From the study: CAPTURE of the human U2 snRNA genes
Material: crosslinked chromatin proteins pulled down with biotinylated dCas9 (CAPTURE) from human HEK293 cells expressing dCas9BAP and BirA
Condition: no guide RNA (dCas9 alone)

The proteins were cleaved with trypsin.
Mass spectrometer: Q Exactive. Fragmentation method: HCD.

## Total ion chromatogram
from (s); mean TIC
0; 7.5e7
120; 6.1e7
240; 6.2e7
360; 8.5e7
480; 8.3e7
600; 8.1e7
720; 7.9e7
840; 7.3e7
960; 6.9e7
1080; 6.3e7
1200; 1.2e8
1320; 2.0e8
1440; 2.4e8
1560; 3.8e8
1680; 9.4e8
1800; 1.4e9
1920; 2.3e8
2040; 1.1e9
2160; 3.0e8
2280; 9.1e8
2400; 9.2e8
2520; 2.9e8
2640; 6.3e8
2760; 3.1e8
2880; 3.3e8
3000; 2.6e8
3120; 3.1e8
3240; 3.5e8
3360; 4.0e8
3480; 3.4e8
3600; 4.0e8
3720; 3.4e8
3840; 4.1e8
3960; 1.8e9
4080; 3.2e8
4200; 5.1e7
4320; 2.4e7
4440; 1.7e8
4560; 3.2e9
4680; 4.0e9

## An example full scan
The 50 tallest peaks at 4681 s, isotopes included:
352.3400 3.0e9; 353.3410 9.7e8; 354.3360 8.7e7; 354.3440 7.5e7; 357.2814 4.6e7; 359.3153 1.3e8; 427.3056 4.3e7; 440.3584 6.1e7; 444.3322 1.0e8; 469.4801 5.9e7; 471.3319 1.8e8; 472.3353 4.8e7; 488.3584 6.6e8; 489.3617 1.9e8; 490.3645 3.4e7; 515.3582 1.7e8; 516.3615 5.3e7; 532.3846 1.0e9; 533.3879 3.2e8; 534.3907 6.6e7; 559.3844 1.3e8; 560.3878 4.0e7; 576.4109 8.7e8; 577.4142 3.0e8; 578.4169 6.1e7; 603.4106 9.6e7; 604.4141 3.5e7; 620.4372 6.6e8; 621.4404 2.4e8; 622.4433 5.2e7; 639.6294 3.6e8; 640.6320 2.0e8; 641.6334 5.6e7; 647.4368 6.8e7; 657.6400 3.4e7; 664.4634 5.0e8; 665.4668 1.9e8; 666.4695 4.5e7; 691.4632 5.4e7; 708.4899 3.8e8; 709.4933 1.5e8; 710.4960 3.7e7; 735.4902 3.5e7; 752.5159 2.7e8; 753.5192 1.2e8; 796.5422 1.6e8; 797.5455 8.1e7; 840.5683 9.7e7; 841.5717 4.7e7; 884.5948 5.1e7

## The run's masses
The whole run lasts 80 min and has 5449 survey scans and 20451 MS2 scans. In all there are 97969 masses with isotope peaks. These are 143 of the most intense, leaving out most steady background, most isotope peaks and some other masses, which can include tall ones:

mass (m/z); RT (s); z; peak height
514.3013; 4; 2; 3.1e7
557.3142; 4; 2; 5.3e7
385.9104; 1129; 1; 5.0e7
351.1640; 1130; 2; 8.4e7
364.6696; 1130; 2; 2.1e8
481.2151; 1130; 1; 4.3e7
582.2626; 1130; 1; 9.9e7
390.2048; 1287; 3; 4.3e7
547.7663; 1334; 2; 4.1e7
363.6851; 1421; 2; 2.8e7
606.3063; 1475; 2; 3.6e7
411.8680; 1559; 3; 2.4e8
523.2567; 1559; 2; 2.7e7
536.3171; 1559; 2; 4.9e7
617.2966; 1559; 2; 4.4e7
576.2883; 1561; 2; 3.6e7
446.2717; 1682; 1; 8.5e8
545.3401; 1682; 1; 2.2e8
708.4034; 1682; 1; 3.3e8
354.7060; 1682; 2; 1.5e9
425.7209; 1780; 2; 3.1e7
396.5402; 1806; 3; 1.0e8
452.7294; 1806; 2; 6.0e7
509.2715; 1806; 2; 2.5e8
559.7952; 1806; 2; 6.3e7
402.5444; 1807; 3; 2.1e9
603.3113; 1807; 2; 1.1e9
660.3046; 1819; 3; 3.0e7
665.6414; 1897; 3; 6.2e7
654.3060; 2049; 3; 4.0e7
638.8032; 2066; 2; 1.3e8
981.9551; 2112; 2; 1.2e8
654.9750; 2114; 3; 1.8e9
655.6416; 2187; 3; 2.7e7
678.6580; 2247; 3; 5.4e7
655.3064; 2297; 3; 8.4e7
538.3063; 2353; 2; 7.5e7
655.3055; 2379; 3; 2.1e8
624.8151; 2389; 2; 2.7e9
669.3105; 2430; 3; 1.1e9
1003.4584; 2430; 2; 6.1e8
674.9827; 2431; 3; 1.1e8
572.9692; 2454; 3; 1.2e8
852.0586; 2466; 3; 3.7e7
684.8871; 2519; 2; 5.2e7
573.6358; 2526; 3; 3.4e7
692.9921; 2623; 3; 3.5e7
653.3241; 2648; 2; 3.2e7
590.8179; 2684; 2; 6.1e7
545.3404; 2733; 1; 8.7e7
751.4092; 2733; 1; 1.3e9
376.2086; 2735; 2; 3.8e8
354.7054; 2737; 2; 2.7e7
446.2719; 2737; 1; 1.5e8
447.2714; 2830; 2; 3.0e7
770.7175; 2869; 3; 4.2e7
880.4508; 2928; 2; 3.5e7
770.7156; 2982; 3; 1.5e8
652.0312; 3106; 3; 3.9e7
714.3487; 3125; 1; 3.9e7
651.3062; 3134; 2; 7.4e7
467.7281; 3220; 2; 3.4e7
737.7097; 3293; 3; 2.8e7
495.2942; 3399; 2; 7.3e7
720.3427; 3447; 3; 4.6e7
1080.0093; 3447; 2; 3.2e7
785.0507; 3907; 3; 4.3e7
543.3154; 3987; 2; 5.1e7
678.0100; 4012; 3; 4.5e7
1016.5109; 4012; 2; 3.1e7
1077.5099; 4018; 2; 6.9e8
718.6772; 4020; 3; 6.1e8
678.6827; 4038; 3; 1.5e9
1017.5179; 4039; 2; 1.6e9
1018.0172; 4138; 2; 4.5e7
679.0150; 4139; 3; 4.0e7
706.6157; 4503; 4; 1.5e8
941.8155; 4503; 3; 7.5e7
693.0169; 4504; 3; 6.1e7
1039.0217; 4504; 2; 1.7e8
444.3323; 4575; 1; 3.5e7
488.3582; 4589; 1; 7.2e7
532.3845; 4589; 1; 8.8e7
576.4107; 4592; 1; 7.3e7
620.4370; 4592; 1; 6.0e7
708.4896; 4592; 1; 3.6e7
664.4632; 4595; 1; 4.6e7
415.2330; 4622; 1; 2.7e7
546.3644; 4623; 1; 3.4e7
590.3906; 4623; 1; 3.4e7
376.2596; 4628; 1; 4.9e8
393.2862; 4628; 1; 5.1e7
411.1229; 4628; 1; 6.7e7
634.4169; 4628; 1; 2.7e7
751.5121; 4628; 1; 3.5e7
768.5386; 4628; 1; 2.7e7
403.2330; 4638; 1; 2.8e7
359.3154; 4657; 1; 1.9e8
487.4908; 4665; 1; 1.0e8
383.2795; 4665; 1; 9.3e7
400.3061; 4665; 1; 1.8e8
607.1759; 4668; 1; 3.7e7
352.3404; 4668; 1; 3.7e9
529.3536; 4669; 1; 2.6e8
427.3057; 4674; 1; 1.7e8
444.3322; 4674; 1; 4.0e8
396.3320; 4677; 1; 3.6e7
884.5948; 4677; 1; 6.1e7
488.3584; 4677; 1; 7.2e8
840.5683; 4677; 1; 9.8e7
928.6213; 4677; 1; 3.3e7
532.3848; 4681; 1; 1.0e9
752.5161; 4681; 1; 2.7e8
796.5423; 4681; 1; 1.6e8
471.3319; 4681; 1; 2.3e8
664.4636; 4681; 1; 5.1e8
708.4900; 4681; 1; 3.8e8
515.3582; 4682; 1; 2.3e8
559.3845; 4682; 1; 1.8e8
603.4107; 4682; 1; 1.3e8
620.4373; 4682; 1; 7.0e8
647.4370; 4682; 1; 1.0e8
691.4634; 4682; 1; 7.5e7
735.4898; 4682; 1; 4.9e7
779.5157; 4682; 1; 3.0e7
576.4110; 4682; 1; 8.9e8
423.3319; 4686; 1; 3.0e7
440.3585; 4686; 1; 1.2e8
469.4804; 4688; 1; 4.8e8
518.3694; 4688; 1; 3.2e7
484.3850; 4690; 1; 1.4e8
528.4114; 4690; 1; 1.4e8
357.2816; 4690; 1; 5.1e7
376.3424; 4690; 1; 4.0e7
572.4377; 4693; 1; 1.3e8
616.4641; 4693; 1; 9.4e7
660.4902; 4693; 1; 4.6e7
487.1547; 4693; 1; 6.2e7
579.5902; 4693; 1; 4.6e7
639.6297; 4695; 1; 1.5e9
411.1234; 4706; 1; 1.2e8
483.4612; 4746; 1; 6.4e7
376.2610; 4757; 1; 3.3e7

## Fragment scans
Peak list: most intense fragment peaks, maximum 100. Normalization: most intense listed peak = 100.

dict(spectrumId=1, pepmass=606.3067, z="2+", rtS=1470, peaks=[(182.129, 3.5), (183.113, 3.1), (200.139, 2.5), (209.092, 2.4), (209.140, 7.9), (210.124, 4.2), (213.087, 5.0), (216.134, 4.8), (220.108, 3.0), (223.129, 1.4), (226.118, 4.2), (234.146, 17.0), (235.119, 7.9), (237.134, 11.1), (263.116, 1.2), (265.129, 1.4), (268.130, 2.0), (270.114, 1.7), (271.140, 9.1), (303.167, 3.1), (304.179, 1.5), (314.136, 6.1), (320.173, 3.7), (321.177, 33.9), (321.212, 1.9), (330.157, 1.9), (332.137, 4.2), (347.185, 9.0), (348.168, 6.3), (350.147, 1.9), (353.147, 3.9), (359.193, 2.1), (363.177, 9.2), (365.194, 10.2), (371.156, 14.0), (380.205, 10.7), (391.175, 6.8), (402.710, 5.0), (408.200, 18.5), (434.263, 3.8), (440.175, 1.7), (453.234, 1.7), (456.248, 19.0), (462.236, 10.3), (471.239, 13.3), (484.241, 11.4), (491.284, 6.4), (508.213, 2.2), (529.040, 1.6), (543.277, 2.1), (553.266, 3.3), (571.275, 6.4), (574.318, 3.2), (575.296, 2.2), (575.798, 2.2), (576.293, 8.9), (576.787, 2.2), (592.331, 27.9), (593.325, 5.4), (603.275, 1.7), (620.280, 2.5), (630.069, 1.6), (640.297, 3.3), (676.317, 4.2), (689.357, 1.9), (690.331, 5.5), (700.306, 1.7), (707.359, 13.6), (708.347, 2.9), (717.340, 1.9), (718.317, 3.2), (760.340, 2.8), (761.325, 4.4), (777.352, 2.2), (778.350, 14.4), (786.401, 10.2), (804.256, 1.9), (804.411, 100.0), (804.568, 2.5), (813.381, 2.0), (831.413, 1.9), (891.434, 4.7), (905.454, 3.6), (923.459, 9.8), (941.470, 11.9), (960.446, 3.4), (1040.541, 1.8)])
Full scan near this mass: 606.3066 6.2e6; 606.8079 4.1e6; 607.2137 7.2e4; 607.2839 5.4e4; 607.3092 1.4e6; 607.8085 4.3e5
Candidate: (+43.01)-QVHPDTGISSK (prob. 0.90)
From: Histone H2B type 1-D (H2BC5, P58876) (or a close relative)
Peak assignments: VH-CO internal = 209.140, PD internal = 213.087, y2-H2O = 216.134, y2 = 234.146, HP internal = 235.119, VH internal = 237.134, b2 = 271.140, y3-H2O = 303.167, PDT internal = 314.136, y3 = 321.177, HPD internal = 350.147, TGIS internal = 359.193, PDTG internal = 371.156, a3 = 380.205, b3-NH3 = 391.175, y8++ = 402.710, b3 = 408.200, y4 = 434.263, y9-H2O++ = 462.236, y9++ = 471.239, PDTGI internal = 484.241, y5 = 491.284, PDTGIS internal = 571.275, y6-H2O = 574.318, y6 = 592.331, b5 = 620.280, y7-NH3 = 690.331, y7 = 707.359, b7-H2O = 760.340, b7-NH3 = 761.325, b7 = 778.350, y8-H2O = 786.401, y8 = 804.411, b8 = 891.434, y9-H2O = 923.459, y9 = 941.470, y10 = 1040.541

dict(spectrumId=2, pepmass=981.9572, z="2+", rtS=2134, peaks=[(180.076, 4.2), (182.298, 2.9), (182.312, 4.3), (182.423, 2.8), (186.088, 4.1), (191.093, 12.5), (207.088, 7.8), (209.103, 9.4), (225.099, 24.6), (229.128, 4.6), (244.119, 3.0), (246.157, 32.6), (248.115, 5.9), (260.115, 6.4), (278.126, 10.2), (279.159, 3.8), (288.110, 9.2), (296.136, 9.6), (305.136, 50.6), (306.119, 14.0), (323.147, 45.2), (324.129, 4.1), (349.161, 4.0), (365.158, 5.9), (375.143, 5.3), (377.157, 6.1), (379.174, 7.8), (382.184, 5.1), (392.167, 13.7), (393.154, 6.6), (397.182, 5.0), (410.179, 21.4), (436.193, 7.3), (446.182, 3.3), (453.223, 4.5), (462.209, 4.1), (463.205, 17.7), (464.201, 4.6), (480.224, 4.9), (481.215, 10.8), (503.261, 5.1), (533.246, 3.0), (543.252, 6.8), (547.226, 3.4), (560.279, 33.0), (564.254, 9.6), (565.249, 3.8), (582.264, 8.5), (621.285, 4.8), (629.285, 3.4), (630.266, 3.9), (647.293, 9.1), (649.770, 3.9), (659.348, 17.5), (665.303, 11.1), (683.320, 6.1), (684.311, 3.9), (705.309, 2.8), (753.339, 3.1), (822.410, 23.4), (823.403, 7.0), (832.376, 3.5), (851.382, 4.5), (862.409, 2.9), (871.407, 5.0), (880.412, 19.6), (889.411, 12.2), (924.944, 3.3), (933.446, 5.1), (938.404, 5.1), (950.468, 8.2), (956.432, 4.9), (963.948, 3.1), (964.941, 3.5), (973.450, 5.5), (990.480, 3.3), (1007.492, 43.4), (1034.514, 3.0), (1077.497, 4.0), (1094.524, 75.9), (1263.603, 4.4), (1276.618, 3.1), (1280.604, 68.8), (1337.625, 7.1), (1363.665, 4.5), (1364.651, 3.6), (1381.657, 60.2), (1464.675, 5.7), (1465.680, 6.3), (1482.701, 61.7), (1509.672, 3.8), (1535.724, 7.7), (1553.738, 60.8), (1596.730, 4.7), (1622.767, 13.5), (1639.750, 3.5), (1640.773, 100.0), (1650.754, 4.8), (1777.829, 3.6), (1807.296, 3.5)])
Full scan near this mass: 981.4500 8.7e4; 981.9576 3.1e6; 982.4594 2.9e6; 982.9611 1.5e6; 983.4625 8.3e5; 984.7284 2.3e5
Candidate: NAHSATTWSGQYVGGAEAR (prob. 0.99)
From: Streptavidin (P22629, Streptomyces avidinii), a common contaminant
Peak assignments: b2 = 186.088, HS-H2O internal = 207.088, AH internal = 209.103, HS internal = 225.099, y2-NH3 = 229.128, y2 = 246.157, AHS-H2O internal = 278.126, AHS internal = 296.136, b3-H2O = 305.136, b3-NH3 = 306.119, b3 = 323.147, a4 = 382.184, b4-H2O = 392.167, b4-NH3 = 393.154, HSAT internal = 397.182, b4 = 410.179, a5 = 453.223, b5-H2O = 463.205, b5 = 481.215, y5 = 503.261, y6-NH3 = 543.252, y6 = 560.279, b6-H2O = 564.254, b6 = 582.264, y7 = 659.348, b7-H2O = 665.303, y8 = 822.410, b8-H2O = 851.382, y17-H2O++ = 880.412, y17++ = 889.411, y18++ = 924.944, y9-NH3 = 933.446, y9 = 950.468, b9 = 956.432, prec-NH3++ = 973.450, y10 = 1007.492, y11-NH3 = 1077.497, y11 = 1094.524, y12 = 1280.604, y13 = 1381.657, y14-NH3 = 1465.680, y14 = 1482.701, y15-H2O = 1535.724, y15 = 1553.738, y16-H2O = 1622.767, y16 = 1640.773, y17 = 1777.829

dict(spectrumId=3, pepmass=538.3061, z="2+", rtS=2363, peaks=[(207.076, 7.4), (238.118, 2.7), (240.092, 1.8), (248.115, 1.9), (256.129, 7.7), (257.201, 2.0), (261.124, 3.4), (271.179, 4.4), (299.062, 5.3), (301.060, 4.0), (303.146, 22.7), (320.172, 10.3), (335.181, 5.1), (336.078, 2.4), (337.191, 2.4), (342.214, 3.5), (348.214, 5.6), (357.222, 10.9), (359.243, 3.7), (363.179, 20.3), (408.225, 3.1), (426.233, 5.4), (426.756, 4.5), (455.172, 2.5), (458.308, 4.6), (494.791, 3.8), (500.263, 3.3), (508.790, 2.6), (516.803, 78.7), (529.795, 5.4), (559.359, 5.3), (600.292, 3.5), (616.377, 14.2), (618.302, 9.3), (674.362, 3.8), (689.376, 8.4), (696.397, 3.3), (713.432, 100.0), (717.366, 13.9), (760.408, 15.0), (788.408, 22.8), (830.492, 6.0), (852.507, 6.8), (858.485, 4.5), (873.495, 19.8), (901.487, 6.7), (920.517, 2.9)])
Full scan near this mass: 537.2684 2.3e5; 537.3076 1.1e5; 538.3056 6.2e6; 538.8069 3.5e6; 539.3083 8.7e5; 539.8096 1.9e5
Candidate: (+43.01)-YRPGTVALR (prob. 0.90)
From: Histone H3.1 (H3C1, P68431) (or a close relative)
Peak assignments: b1 = 207.076, PGT-H2O internal = 238.118, PGT internal = 256.129, y2-NH3 = 271.179, a2 = 335.181, y3-NH3 = 342.214, y7-H2O++ = 348.214, y7++ = 357.222, y3 = 359.243, b2 = 363.179, PGTVA internal = 426.233, y8-NH3++ = 426.756, y4 = 458.308, prec-NH3++ = 529.795, y5 = 559.359, b5-H2O = 600.292, y6 = 616.377, b5 = 618.302, a6 = 689.376, y7-NH3 = 696.397, y7 = 713.432, b6 = 717.366, a7 = 760.408, b7 = 788.408, y8-NH3 = 852.507, a8 = 873.495, b8 = 901.487

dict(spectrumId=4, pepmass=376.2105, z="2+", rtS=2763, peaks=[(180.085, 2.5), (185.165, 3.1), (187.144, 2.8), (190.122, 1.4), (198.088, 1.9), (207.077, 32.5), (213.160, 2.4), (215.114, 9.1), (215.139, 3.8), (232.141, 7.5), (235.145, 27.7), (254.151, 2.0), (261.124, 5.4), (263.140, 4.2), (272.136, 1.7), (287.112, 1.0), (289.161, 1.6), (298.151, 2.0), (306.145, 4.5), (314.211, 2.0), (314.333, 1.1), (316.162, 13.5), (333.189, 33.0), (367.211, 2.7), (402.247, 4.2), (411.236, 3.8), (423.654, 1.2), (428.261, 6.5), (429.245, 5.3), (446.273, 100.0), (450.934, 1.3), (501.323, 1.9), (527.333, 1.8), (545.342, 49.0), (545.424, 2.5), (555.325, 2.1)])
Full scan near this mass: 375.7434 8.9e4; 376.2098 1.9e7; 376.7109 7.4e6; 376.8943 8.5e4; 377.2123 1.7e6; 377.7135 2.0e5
Candidate: SAFLTGR (prob. 0.85)
From: Arylsulfatase F (ARSF, P54793)
Peak assignments: LT-CO internal = 187.144, y2-NH3 = 215.114, LT internal = 215.139, y2 = 232.141, b3 = 306.145, y3-NH3 = 316.162, y3 = 333.189, y4-H2O = 428.261, y4-NH3 = 429.245, y4 = 446.273

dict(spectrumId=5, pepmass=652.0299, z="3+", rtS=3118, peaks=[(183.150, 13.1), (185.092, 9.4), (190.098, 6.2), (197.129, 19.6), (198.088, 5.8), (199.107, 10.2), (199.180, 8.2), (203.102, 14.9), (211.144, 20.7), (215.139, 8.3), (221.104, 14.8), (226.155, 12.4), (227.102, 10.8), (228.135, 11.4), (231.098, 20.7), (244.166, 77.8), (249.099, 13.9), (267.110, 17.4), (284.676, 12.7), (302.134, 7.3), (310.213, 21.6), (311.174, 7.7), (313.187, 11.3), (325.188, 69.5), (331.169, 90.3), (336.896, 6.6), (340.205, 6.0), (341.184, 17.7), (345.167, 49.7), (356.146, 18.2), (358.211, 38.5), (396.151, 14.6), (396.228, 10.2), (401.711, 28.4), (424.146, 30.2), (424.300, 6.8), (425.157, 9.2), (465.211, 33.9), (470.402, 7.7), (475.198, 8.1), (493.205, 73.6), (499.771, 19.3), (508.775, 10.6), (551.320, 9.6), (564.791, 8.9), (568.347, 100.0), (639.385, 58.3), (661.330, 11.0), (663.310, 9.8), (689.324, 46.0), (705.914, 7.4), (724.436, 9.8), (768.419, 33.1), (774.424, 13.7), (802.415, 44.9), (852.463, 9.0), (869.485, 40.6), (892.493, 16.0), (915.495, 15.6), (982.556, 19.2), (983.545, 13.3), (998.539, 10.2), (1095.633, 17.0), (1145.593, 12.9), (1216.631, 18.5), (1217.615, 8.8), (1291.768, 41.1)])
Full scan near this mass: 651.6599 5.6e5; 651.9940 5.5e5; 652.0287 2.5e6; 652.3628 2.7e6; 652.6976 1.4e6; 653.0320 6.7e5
Candidate: VAPEEHPVLLTEAPLNPK (prob. 0.99)
From: Actin, cytoplasmic 1 (ACTB, P60709) (or a close relative)
Peak assignments: y2-H2O = 226.155, y2 = 244.166, y5++ = 284.676, TEA internal = 302.134, PVL internal = 310.213, PLN internal = 325.188, y3-NH3 = 341.184, PEE internal = 356.146, y3 = 358.211, EEH internal = 396.151, APLN internal = 396.228, PEEH internal = 493.205, y5-NH3 = 551.320, y5 = 568.347, y6 = 639.385, b6 = 663.310, PEEHPV internal = 689.324, y13-H2O++ = 705.914, y7 = 768.419, y8-NH3 = 852.463, y8 = 869.485, y16++ = 892.493, y9 = 982.556, y10 = 1095.633, y12 = 1291.768

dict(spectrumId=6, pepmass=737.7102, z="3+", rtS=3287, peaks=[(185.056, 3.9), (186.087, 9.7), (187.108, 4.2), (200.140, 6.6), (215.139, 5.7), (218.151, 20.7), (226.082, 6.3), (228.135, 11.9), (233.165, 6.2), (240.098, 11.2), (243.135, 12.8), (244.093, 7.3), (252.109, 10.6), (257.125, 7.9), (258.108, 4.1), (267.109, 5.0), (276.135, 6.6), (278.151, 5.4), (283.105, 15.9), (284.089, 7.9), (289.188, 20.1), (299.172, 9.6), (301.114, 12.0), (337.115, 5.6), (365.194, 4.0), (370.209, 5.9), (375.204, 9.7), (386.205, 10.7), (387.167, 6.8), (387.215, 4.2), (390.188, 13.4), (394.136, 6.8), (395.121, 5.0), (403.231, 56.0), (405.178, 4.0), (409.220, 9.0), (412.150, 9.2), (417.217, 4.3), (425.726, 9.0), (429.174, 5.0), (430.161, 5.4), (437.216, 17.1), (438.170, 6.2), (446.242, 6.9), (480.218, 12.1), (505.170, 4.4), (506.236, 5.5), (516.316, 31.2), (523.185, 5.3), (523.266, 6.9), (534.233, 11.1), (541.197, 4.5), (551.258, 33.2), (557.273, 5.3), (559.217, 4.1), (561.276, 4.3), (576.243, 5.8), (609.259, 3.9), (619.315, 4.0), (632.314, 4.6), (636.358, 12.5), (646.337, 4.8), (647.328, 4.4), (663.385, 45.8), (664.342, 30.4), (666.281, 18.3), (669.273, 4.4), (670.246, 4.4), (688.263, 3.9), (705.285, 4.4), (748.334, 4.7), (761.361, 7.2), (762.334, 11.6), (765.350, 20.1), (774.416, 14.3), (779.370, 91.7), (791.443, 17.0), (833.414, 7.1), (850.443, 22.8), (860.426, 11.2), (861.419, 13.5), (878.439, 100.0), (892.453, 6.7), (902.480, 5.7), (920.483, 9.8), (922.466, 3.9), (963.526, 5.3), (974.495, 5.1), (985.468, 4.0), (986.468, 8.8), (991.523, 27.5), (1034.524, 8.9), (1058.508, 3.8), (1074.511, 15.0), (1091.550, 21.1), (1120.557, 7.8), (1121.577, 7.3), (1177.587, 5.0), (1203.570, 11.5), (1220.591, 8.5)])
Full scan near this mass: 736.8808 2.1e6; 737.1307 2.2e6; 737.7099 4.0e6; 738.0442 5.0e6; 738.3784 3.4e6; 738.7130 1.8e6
Candidate: LGEHNIDVLEGNEQFINAAK (prob. 0.99)
From: Trypsin (P00761, Sus scrofa), a common contaminant
Peak assignments: NA internal = 186.087, y2-H2O = 200.140, LE-CO internal = 215.139, y2 = 218.151, NE-H2O internal = 226.082, NI internal = 228.135, EQ-H2O internal = 240.098, LE internal = 243.135, NE internal = 244.093, HN internal = 252.109, NAA internal = 257.125, EQ internal = 258.108, EH internal = 267.109, b5++ = 276.135, EGN-H2O internal = 283.105, y3 = 289.188, INA internal = 299.172, EGN internal = 301.114, HNI internal = 365.194, INAA internal = 370.209, FIN internal = 375.204, y4-NH3 = 386.205, EQF-H2O internal = 387.167, b7++ = 390.188, y4 = 403.231, EQF internal = 405.178, a4 = 409.220, GNEQ internal = 429.174, EGNE internal = 430.161, b4 = 437.216, FINA internal = 446.242, HNID internal = 480.218, y5 = 516.316, a5 = 523.266, b5-NH3 = 534.233, b5 = 551.258, b6-H2O = 646.337, y6 = 663.385, b6 = 664.342, b7-H2O = 761.361, y7-NH3 = 774.416, b7 = 779.370, y7 = 791.443, a8 = 850.443, b8-H2O = 860.426, b8-NH3 = 861.419, b8 = 878.439, y8-H2O = 902.480, y8 = 920.483, a9 = 963.526, b9-NH3 = 974.495, b9 = 991.523, y9 = 1034.524, y10 = 1091.550, b10 = 1120.557, b11 = 1177.587, y11-NH3 = 1203.570, y11 = 1220.591

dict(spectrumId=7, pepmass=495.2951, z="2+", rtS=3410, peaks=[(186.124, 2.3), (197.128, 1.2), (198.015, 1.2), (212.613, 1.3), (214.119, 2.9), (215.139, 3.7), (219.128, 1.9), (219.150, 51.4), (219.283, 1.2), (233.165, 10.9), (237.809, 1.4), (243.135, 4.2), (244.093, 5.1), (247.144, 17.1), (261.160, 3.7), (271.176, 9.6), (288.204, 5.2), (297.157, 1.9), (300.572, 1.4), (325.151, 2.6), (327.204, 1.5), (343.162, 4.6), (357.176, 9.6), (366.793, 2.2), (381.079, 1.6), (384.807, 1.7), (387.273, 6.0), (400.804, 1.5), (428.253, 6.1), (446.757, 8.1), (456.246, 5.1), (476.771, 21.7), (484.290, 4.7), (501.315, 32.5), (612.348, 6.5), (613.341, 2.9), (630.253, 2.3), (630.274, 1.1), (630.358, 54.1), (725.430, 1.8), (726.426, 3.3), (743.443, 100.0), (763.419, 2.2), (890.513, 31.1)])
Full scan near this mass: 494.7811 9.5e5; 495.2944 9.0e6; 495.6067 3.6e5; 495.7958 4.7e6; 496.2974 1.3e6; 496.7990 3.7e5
Candidate: VFLENVIR (prob. 0.99)
From: Histone H4 (H4C1, P62805)
Peak assignments: NV-CO internal = 186.124, NV internal = 214.119, LE-CO internal = 215.139, a2 = 219.150, FL-CO internal = 233.165, LE internal = 243.135, EN internal = 244.093, b2 = 247.144, FL internal = 261.160, y2-NH3 = 271.176, y2 = 288.204, ENV-H2O internal = 325.151, NVI internal = 327.204, ENV internal = 343.162, LEN internal = 357.176, y3 = 387.273, LENV internal = 456.246, y4-NH3 = 484.290, y4 = 501.315, y5-H2O = 612.348, y5 = 630.358, y6-H2O = 725.430, y6 = 743.443, y7 = 890.513

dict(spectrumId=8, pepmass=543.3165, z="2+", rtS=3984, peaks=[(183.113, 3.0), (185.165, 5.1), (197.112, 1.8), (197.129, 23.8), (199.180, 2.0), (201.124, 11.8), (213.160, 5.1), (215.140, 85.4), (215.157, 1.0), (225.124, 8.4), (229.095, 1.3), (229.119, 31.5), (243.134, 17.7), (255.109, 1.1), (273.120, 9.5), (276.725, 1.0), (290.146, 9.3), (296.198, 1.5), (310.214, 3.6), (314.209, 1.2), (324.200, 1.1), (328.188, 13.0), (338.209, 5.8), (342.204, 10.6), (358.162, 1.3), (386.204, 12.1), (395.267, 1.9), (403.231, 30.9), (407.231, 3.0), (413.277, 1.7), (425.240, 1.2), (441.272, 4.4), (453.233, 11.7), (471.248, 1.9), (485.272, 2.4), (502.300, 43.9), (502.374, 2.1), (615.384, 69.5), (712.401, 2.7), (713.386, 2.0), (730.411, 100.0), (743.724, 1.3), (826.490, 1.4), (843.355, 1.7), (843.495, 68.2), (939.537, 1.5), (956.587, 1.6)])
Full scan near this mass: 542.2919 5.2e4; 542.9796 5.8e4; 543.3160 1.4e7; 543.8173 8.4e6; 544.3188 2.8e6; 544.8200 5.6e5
Candidate: EIIDLVLDR (prob. 0.99)
From: Tubulin alpha-1A chain (TUBA1A, Q71U36) (or a close relative)
Peak assignments: LV-CO internal = 185.165, ID-CO internal = 201.124, LV internal = 213.160, a2 = 215.140, b2-H2O = 225.124, ID internal = 229.119, b2 = 243.134, y2-NH3 = 273.120, y2 = 290.146, DLV internal = 328.188, b3-H2O = 338.209, IID internal = 342.204, y3-NH3 = 386.204, y3 = 403.231, IDLV internal = 441.272, b4-H2O = 453.233, b4 = 471.248, y4-NH3 = 485.272, y4 = 502.300, y5 = 615.384, y6-H2O = 712.401, y6-NH3 = 713.386, y6 = 730.411, y7 = 843.495, y8 = 956.587

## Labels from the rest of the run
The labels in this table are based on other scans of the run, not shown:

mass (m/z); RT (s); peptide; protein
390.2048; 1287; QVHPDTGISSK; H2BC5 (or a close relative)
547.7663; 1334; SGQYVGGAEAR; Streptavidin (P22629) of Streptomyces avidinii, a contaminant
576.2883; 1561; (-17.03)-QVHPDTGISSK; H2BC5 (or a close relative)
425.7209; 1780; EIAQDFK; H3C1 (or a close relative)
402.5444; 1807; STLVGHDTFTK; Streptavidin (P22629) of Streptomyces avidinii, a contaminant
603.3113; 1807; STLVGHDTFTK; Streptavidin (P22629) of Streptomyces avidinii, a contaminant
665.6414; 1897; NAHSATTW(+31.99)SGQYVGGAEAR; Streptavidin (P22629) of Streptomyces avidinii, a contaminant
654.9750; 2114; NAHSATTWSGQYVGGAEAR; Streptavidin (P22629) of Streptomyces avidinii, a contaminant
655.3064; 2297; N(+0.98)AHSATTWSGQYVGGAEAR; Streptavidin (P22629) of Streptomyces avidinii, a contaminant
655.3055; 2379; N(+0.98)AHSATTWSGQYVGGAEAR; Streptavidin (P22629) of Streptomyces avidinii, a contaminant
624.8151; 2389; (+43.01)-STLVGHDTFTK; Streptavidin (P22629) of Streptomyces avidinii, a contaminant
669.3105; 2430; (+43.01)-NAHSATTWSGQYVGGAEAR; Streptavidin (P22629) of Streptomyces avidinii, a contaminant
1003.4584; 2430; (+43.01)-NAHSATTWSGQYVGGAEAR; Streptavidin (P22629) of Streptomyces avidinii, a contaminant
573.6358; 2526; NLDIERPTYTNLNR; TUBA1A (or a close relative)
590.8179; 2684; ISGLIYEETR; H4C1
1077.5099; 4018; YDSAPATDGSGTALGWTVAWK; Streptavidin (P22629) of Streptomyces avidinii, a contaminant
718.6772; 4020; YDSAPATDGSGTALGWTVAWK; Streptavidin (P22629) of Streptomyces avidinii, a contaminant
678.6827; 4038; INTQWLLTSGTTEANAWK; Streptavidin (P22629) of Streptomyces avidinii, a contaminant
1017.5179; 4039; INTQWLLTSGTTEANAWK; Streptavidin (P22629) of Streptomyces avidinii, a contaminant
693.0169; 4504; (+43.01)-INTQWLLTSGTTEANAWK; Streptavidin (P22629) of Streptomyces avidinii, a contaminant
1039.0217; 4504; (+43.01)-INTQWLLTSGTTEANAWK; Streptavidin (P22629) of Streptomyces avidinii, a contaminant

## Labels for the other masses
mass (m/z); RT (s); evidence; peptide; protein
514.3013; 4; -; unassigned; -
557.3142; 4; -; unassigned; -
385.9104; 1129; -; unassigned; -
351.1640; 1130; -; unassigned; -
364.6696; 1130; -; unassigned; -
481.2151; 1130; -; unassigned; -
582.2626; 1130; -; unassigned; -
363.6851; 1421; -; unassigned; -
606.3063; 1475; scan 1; (+43.01)-QVHPDTGISSK; H2BC5 (or a close relative)
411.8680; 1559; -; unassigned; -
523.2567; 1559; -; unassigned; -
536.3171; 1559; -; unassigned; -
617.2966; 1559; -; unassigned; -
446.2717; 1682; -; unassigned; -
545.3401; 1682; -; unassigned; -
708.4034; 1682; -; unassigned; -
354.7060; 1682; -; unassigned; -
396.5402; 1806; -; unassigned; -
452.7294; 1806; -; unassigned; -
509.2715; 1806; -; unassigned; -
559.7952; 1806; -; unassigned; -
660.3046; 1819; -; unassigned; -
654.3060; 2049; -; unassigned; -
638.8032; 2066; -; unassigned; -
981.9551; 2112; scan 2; NAHSATTWSGQYVGGAEAR; Streptavidin (P22629) of Streptomyces avidinii, a contaminant
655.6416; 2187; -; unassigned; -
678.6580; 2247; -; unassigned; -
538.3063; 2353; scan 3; (+43.01)-YRPGTVALR; H3C1 (or a close relative)
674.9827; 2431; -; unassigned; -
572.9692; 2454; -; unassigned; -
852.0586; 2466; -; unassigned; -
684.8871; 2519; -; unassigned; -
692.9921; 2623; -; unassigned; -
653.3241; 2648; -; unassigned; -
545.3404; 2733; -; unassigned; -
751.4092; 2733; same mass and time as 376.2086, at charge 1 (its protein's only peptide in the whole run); SAFLTGR; ARSF (rests on one peptide)
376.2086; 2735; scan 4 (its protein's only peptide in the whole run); SAFLTGR; ARSF (rests on one peptide)
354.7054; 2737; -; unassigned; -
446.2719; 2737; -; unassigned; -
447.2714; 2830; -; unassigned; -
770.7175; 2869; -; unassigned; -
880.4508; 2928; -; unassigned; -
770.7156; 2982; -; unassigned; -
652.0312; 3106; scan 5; VAPEEHPVLLTEAPLNPK; ACTB (or a close relative)
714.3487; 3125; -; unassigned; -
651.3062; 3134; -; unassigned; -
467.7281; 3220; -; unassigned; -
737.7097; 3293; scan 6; LGEHNIDVLEGNEQFINAAK; Trypsin (P00761) of Sus scrofa, a contaminant
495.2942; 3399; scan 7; VFLENVIR; H4C1
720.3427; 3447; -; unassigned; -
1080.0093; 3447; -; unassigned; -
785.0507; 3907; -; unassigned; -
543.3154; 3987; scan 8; EIIDLVLDR; TUBA1A (or a close relative)
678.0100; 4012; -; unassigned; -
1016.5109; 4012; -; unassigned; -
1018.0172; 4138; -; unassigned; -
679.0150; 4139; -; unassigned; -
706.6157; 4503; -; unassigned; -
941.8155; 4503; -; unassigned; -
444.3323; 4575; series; likely a PEG-type polymer or detergent, in a series 44.026 Da apart in neutral mass; -
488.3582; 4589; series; likely a PEG-type polymer or detergent, in a series 44.026 Da apart in neutral mass; -
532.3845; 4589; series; likely a PEG-type polymer or detergent, in a series 44.026 Da apart in neutral mass; -
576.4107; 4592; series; likely a PEG-type polymer or detergent, in a series 44.026 Da apart in neutral mass; -
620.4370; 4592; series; likely a PEG-type polymer or detergent, in a series 44.026 Da apart in neutral mass; -
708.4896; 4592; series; likely a PEG-type polymer or detergent, in a series 44.026 Da apart in neutral mass; -
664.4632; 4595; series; likely a PEG-type polymer or detergent, in a series 44.026 Da apart in neutral mass; -
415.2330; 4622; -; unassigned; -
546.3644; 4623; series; likely a PEG-type polymer or detergent, in a series 44.026 Da apart in neutral mass; -
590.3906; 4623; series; likely a PEG-type polymer or detergent, in a series 44.026 Da apart in neutral mass; -
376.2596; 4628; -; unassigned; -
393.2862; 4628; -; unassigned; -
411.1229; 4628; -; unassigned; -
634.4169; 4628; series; likely a PEG-type polymer or detergent, in a series 44.026 Da apart in neutral mass; -
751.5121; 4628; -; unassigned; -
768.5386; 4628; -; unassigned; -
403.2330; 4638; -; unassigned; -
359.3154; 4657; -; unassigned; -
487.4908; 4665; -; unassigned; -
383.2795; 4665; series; likely a PEG-type polymer or detergent, in a series 44.026 Da apart in neutral mass; -
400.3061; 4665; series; likely a PEG-type polymer or detergent, in a series 44.026 Da apart in neutral mass; -
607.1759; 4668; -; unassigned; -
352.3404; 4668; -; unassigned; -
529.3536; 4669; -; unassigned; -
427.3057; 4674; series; likely a PEG-type polymer or detergent, in a series 44.026 Da apart in neutral mass; -
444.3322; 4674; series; likely a PEG-type polymer or detergent, in a series 44.026 Da apart in neutral mass; -
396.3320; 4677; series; likely a PEG-type polymer or detergent, in a series 44.026 Da apart in neutral mass; -
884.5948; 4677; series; likely a PEG-type polymer or detergent, in a series 44.026 Da apart in neutral mass; -
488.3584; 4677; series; likely a PEG-type polymer or detergent, in a series 44.026 Da apart in neutral mass; -
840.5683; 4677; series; likely a PEG-type polymer or detergent, in a series 44.026 Da apart in neutral mass; -
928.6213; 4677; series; likely a PEG-type polymer or detergent, in a series 44.026 Da apart in neutral mass; -
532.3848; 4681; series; likely a PEG-type polymer or detergent, in a series 44.026 Da apart in neutral mass; -
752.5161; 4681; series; likely a PEG-type polymer or detergent, in a series 44.026 Da apart in neutral mass; -
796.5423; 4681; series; likely a PEG-type polymer or detergent, in a series 44.026 Da apart in neutral mass; -
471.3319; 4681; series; likely a PEG-type polymer or detergent, in a series 44.026 Da apart in neutral mass; -
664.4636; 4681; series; likely a PEG-type polymer or detergent, in a series 44.026 Da apart in neutral mass; -
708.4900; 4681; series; likely a PEG-type polymer or detergent, in a series 44.026 Da apart in neutral mass; -
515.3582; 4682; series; likely a PEG-type polymer or detergent, in a series 44.026 Da apart in neutral mass; -
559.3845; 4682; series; likely a PEG-type polymer or detergent, in a series 44.026 Da apart in neutral mass; -
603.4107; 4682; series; likely a PEG-type polymer or detergent, in a series 44.026 Da apart in neutral mass; -
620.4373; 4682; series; likely a PEG-type polymer or detergent, in a series 44.026 Da apart in neutral mass; -
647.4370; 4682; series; likely a PEG-type polymer or detergent, in a series 44.026 Da apart in neutral mass; -
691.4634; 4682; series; likely a PEG-type polymer or detergent, in a series 44.026 Da apart in neutral mass; -
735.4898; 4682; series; likely a PEG-type polymer or detergent, in a series 44.026 Da apart in neutral mass; -
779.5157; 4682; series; likely a PEG-type polymer or detergent, in a series 44.026 Da apart in neutral mass; -
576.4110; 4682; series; likely a PEG-type polymer or detergent, in a series 44.026 Da apart in neutral mass; -
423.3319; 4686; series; likely a PEG-type polymer or detergent, in a series 44.026 Da apart in neutral mass; -
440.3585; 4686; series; likely a PEG-type polymer or detergent, in a series 44.026 Da apart in neutral mass; -
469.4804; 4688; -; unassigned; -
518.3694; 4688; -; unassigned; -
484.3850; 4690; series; likely a PEG-type polymer or detergent, in a series 44.026 Da apart in neutral mass; -
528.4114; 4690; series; likely a PEG-type polymer or detergent, in a series 44.026 Da apart in neutral mass; -
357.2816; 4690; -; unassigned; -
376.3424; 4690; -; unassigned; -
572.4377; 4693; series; likely a PEG-type polymer or detergent, in a series 44.026 Da apart in neutral mass; -
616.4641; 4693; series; likely a PEG-type polymer or detergent, in a series 44.026 Da apart in neutral mass; -
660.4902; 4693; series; likely a PEG-type polymer or detergent, in a series 44.026 Da apart in neutral mass; -
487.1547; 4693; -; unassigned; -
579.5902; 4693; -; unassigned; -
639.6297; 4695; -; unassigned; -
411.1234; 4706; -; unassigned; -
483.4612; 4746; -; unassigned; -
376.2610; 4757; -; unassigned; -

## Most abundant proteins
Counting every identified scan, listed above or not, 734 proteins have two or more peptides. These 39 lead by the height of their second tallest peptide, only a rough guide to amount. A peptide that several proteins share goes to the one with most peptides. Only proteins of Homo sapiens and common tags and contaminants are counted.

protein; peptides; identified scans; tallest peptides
Streptavidin (P22629, Streptomyces avidinii), a common contaminant; 20; 405; 2.7e9 1.8e9 1.6e9
Histone H4 (H4C1, P62805); 10; 33; 1.3e8 7.3e7 6.1e7
Histone H3.1 (H3C1, P68431) (or a close relative); 7; 26; 7.5e7 6.0e7 3.1e7
Histone H2B type 1-D (H2BC5, P58876) (or a close relative); 7; 28; 1.1e8 4.3e7 3.8e7
Tubulin alpha-1A chain (TUBA1A, Q71U36) (or a close relative); 22; 71; 5.1e7 3.4e7 3.1e7
Actin, cytoplasmic 1 (ACTB, P60709); 18; 58; 3.9e7 2.0e7 1.6e7
Elongation factor 1-alpha 1 (EEF1A1, P68104) (or a close relative); 15; 36; 2.9e7 1.9e7 1.3e7
Tubulin beta-4B chain (TUBB4B, P68371); 21; 87; 2.3e7 1.8e7 1.7e7
Heat shock protein HSP 90-beta (HSP90AB1, P08238); 36; 69; 2.9e7 1.8e7 1.0e7
Trypsin (P00761, Sus scrofa), a common contaminant; 4; 6; 2.8e7 1.4e7 1.3e7
Elongation factor 2 (EEF2, P13639); 36; 86; 1.7e7 1.3e7 1.0e7
Tubulin beta chain (TUBB, P07437); 5; 16; 1.4e7 1.3e7 7.9e6
Heat shock cognate 71 kDa protein (HSPA8, P11142); 25; 47; 1.8e7 1.0e7 6.2e6
Large ribosomal subunit protein uL4 (RPL4, P36578); 23; 46; 9.9e6 9.5e6 7.3e6
Histone H2A type 2-A (H2AC18, Q6FI13) (or a close relative); 4; 13; 6.7e7 9.1e6 6.9e6
Elongation factor 1-gamma (EEF1G, P26641); 17; 36; 1.2e7 8.5e6 7.0e6
Heat shock 70 kDa protein 1A (HSPA1A, P0DMV8); 23; 50; 9.4e6 8.2e6 7.3e6
Albumin (ALB, P02769, Bos taurus), a common contaminant; 37; 191; 9.7e6 7.7e6 7.3e6
Fructose-bisphosphate aldolase A (ALDOA, P04075); 17; 26; 7.7e6 7.6e6 6.1e6
Alpha-enolase (ENO1, P06733); 22; 31; 8.3e6 7.5e6 6.6e6
Creatine kinase B-type (CKB, P12277); 12; 21; 9.5e6 7.1e6 3.3e6
L-lactate dehydrogenase A chain (LDHA, P00338); 9; 13; 7.5e6 6.7e6 5.3e6
Pyruvate kinase PKM (PKM, P14618); 23; 45; 1.1e7 6.2e6 5.8e6
Heat shock protein HSP 90-alpha (HSP90AA1, P07900); 16; 33; 6.7e6 6.0e6 5.7e6
D-3-phosphoglycerate dehydrogenase (PHGDH, O43175); 17; 26; 7.0e6 5.9e6 5.6e6
L-lactate dehydrogenase B chain (LDHB, P07195); 11; 18; 1.1e7 5.9e6 5.2e6
Large ribosomal subunit protein eL8 (RPL7A, P62424); 12; 14; 7.0e6 5.8e6 5.5e6
Clathrin heavy chain 1 (CLTC, Q00610); 45; 69; 7.5e6 5.4e6 4.8e6
T-complex protein 1 subunit beta (CCT2, P78371); 21; 30; 1.2e7 5.4e6 2.1e6
Bifunctional phosphoribosylaminoimidazole carboxylase/phosphoribosylaminoimidazole succinocarboxamide synthetase (PAICS, P22234); 22; 29; 5.4e6 5.4e6 4.3e6
T-complex protein 1 subunit theta (CCT8, P50990); 24; 33; 5.0e6 4.9e6 4.0e6
Small ribosomal subunit protein eS8 (RPS8, P62241); 9; 14; 5.1e6 4.9e6 2.8e6
Histone H1.2 (H1-2, P16403); 8; 12; 6.8e6 4.9e6 4.3e6
Large ribosomal subunit protein uL30 (RPL7, P18124); 16; 25; 1.6e7 4.8e6 3.3e6
Large ribosomal subunit protein eL18 (RPL18, Q07020); 7; 10; 5.2e6 4.7e6 2.9e6
GTP-binding nuclear protein Ran (RAN, P62826); 8; 8; 5.5e6 4.4e6 3.5e6
Importin subunit beta-1 (KPNB1, Q14974); 20; 33; 8.4e6 4.3e6 3.8e6
T-complex protein 1 subunit zeta (CCT6A, P40227); 17; 23; 5.0e6 4.3e6 3.2e6
Glyceraldehyde-3-phosphate dehydrogenase (GAPDH, P04406); 12; 19; 5.4e6 4.3e6 4.3e6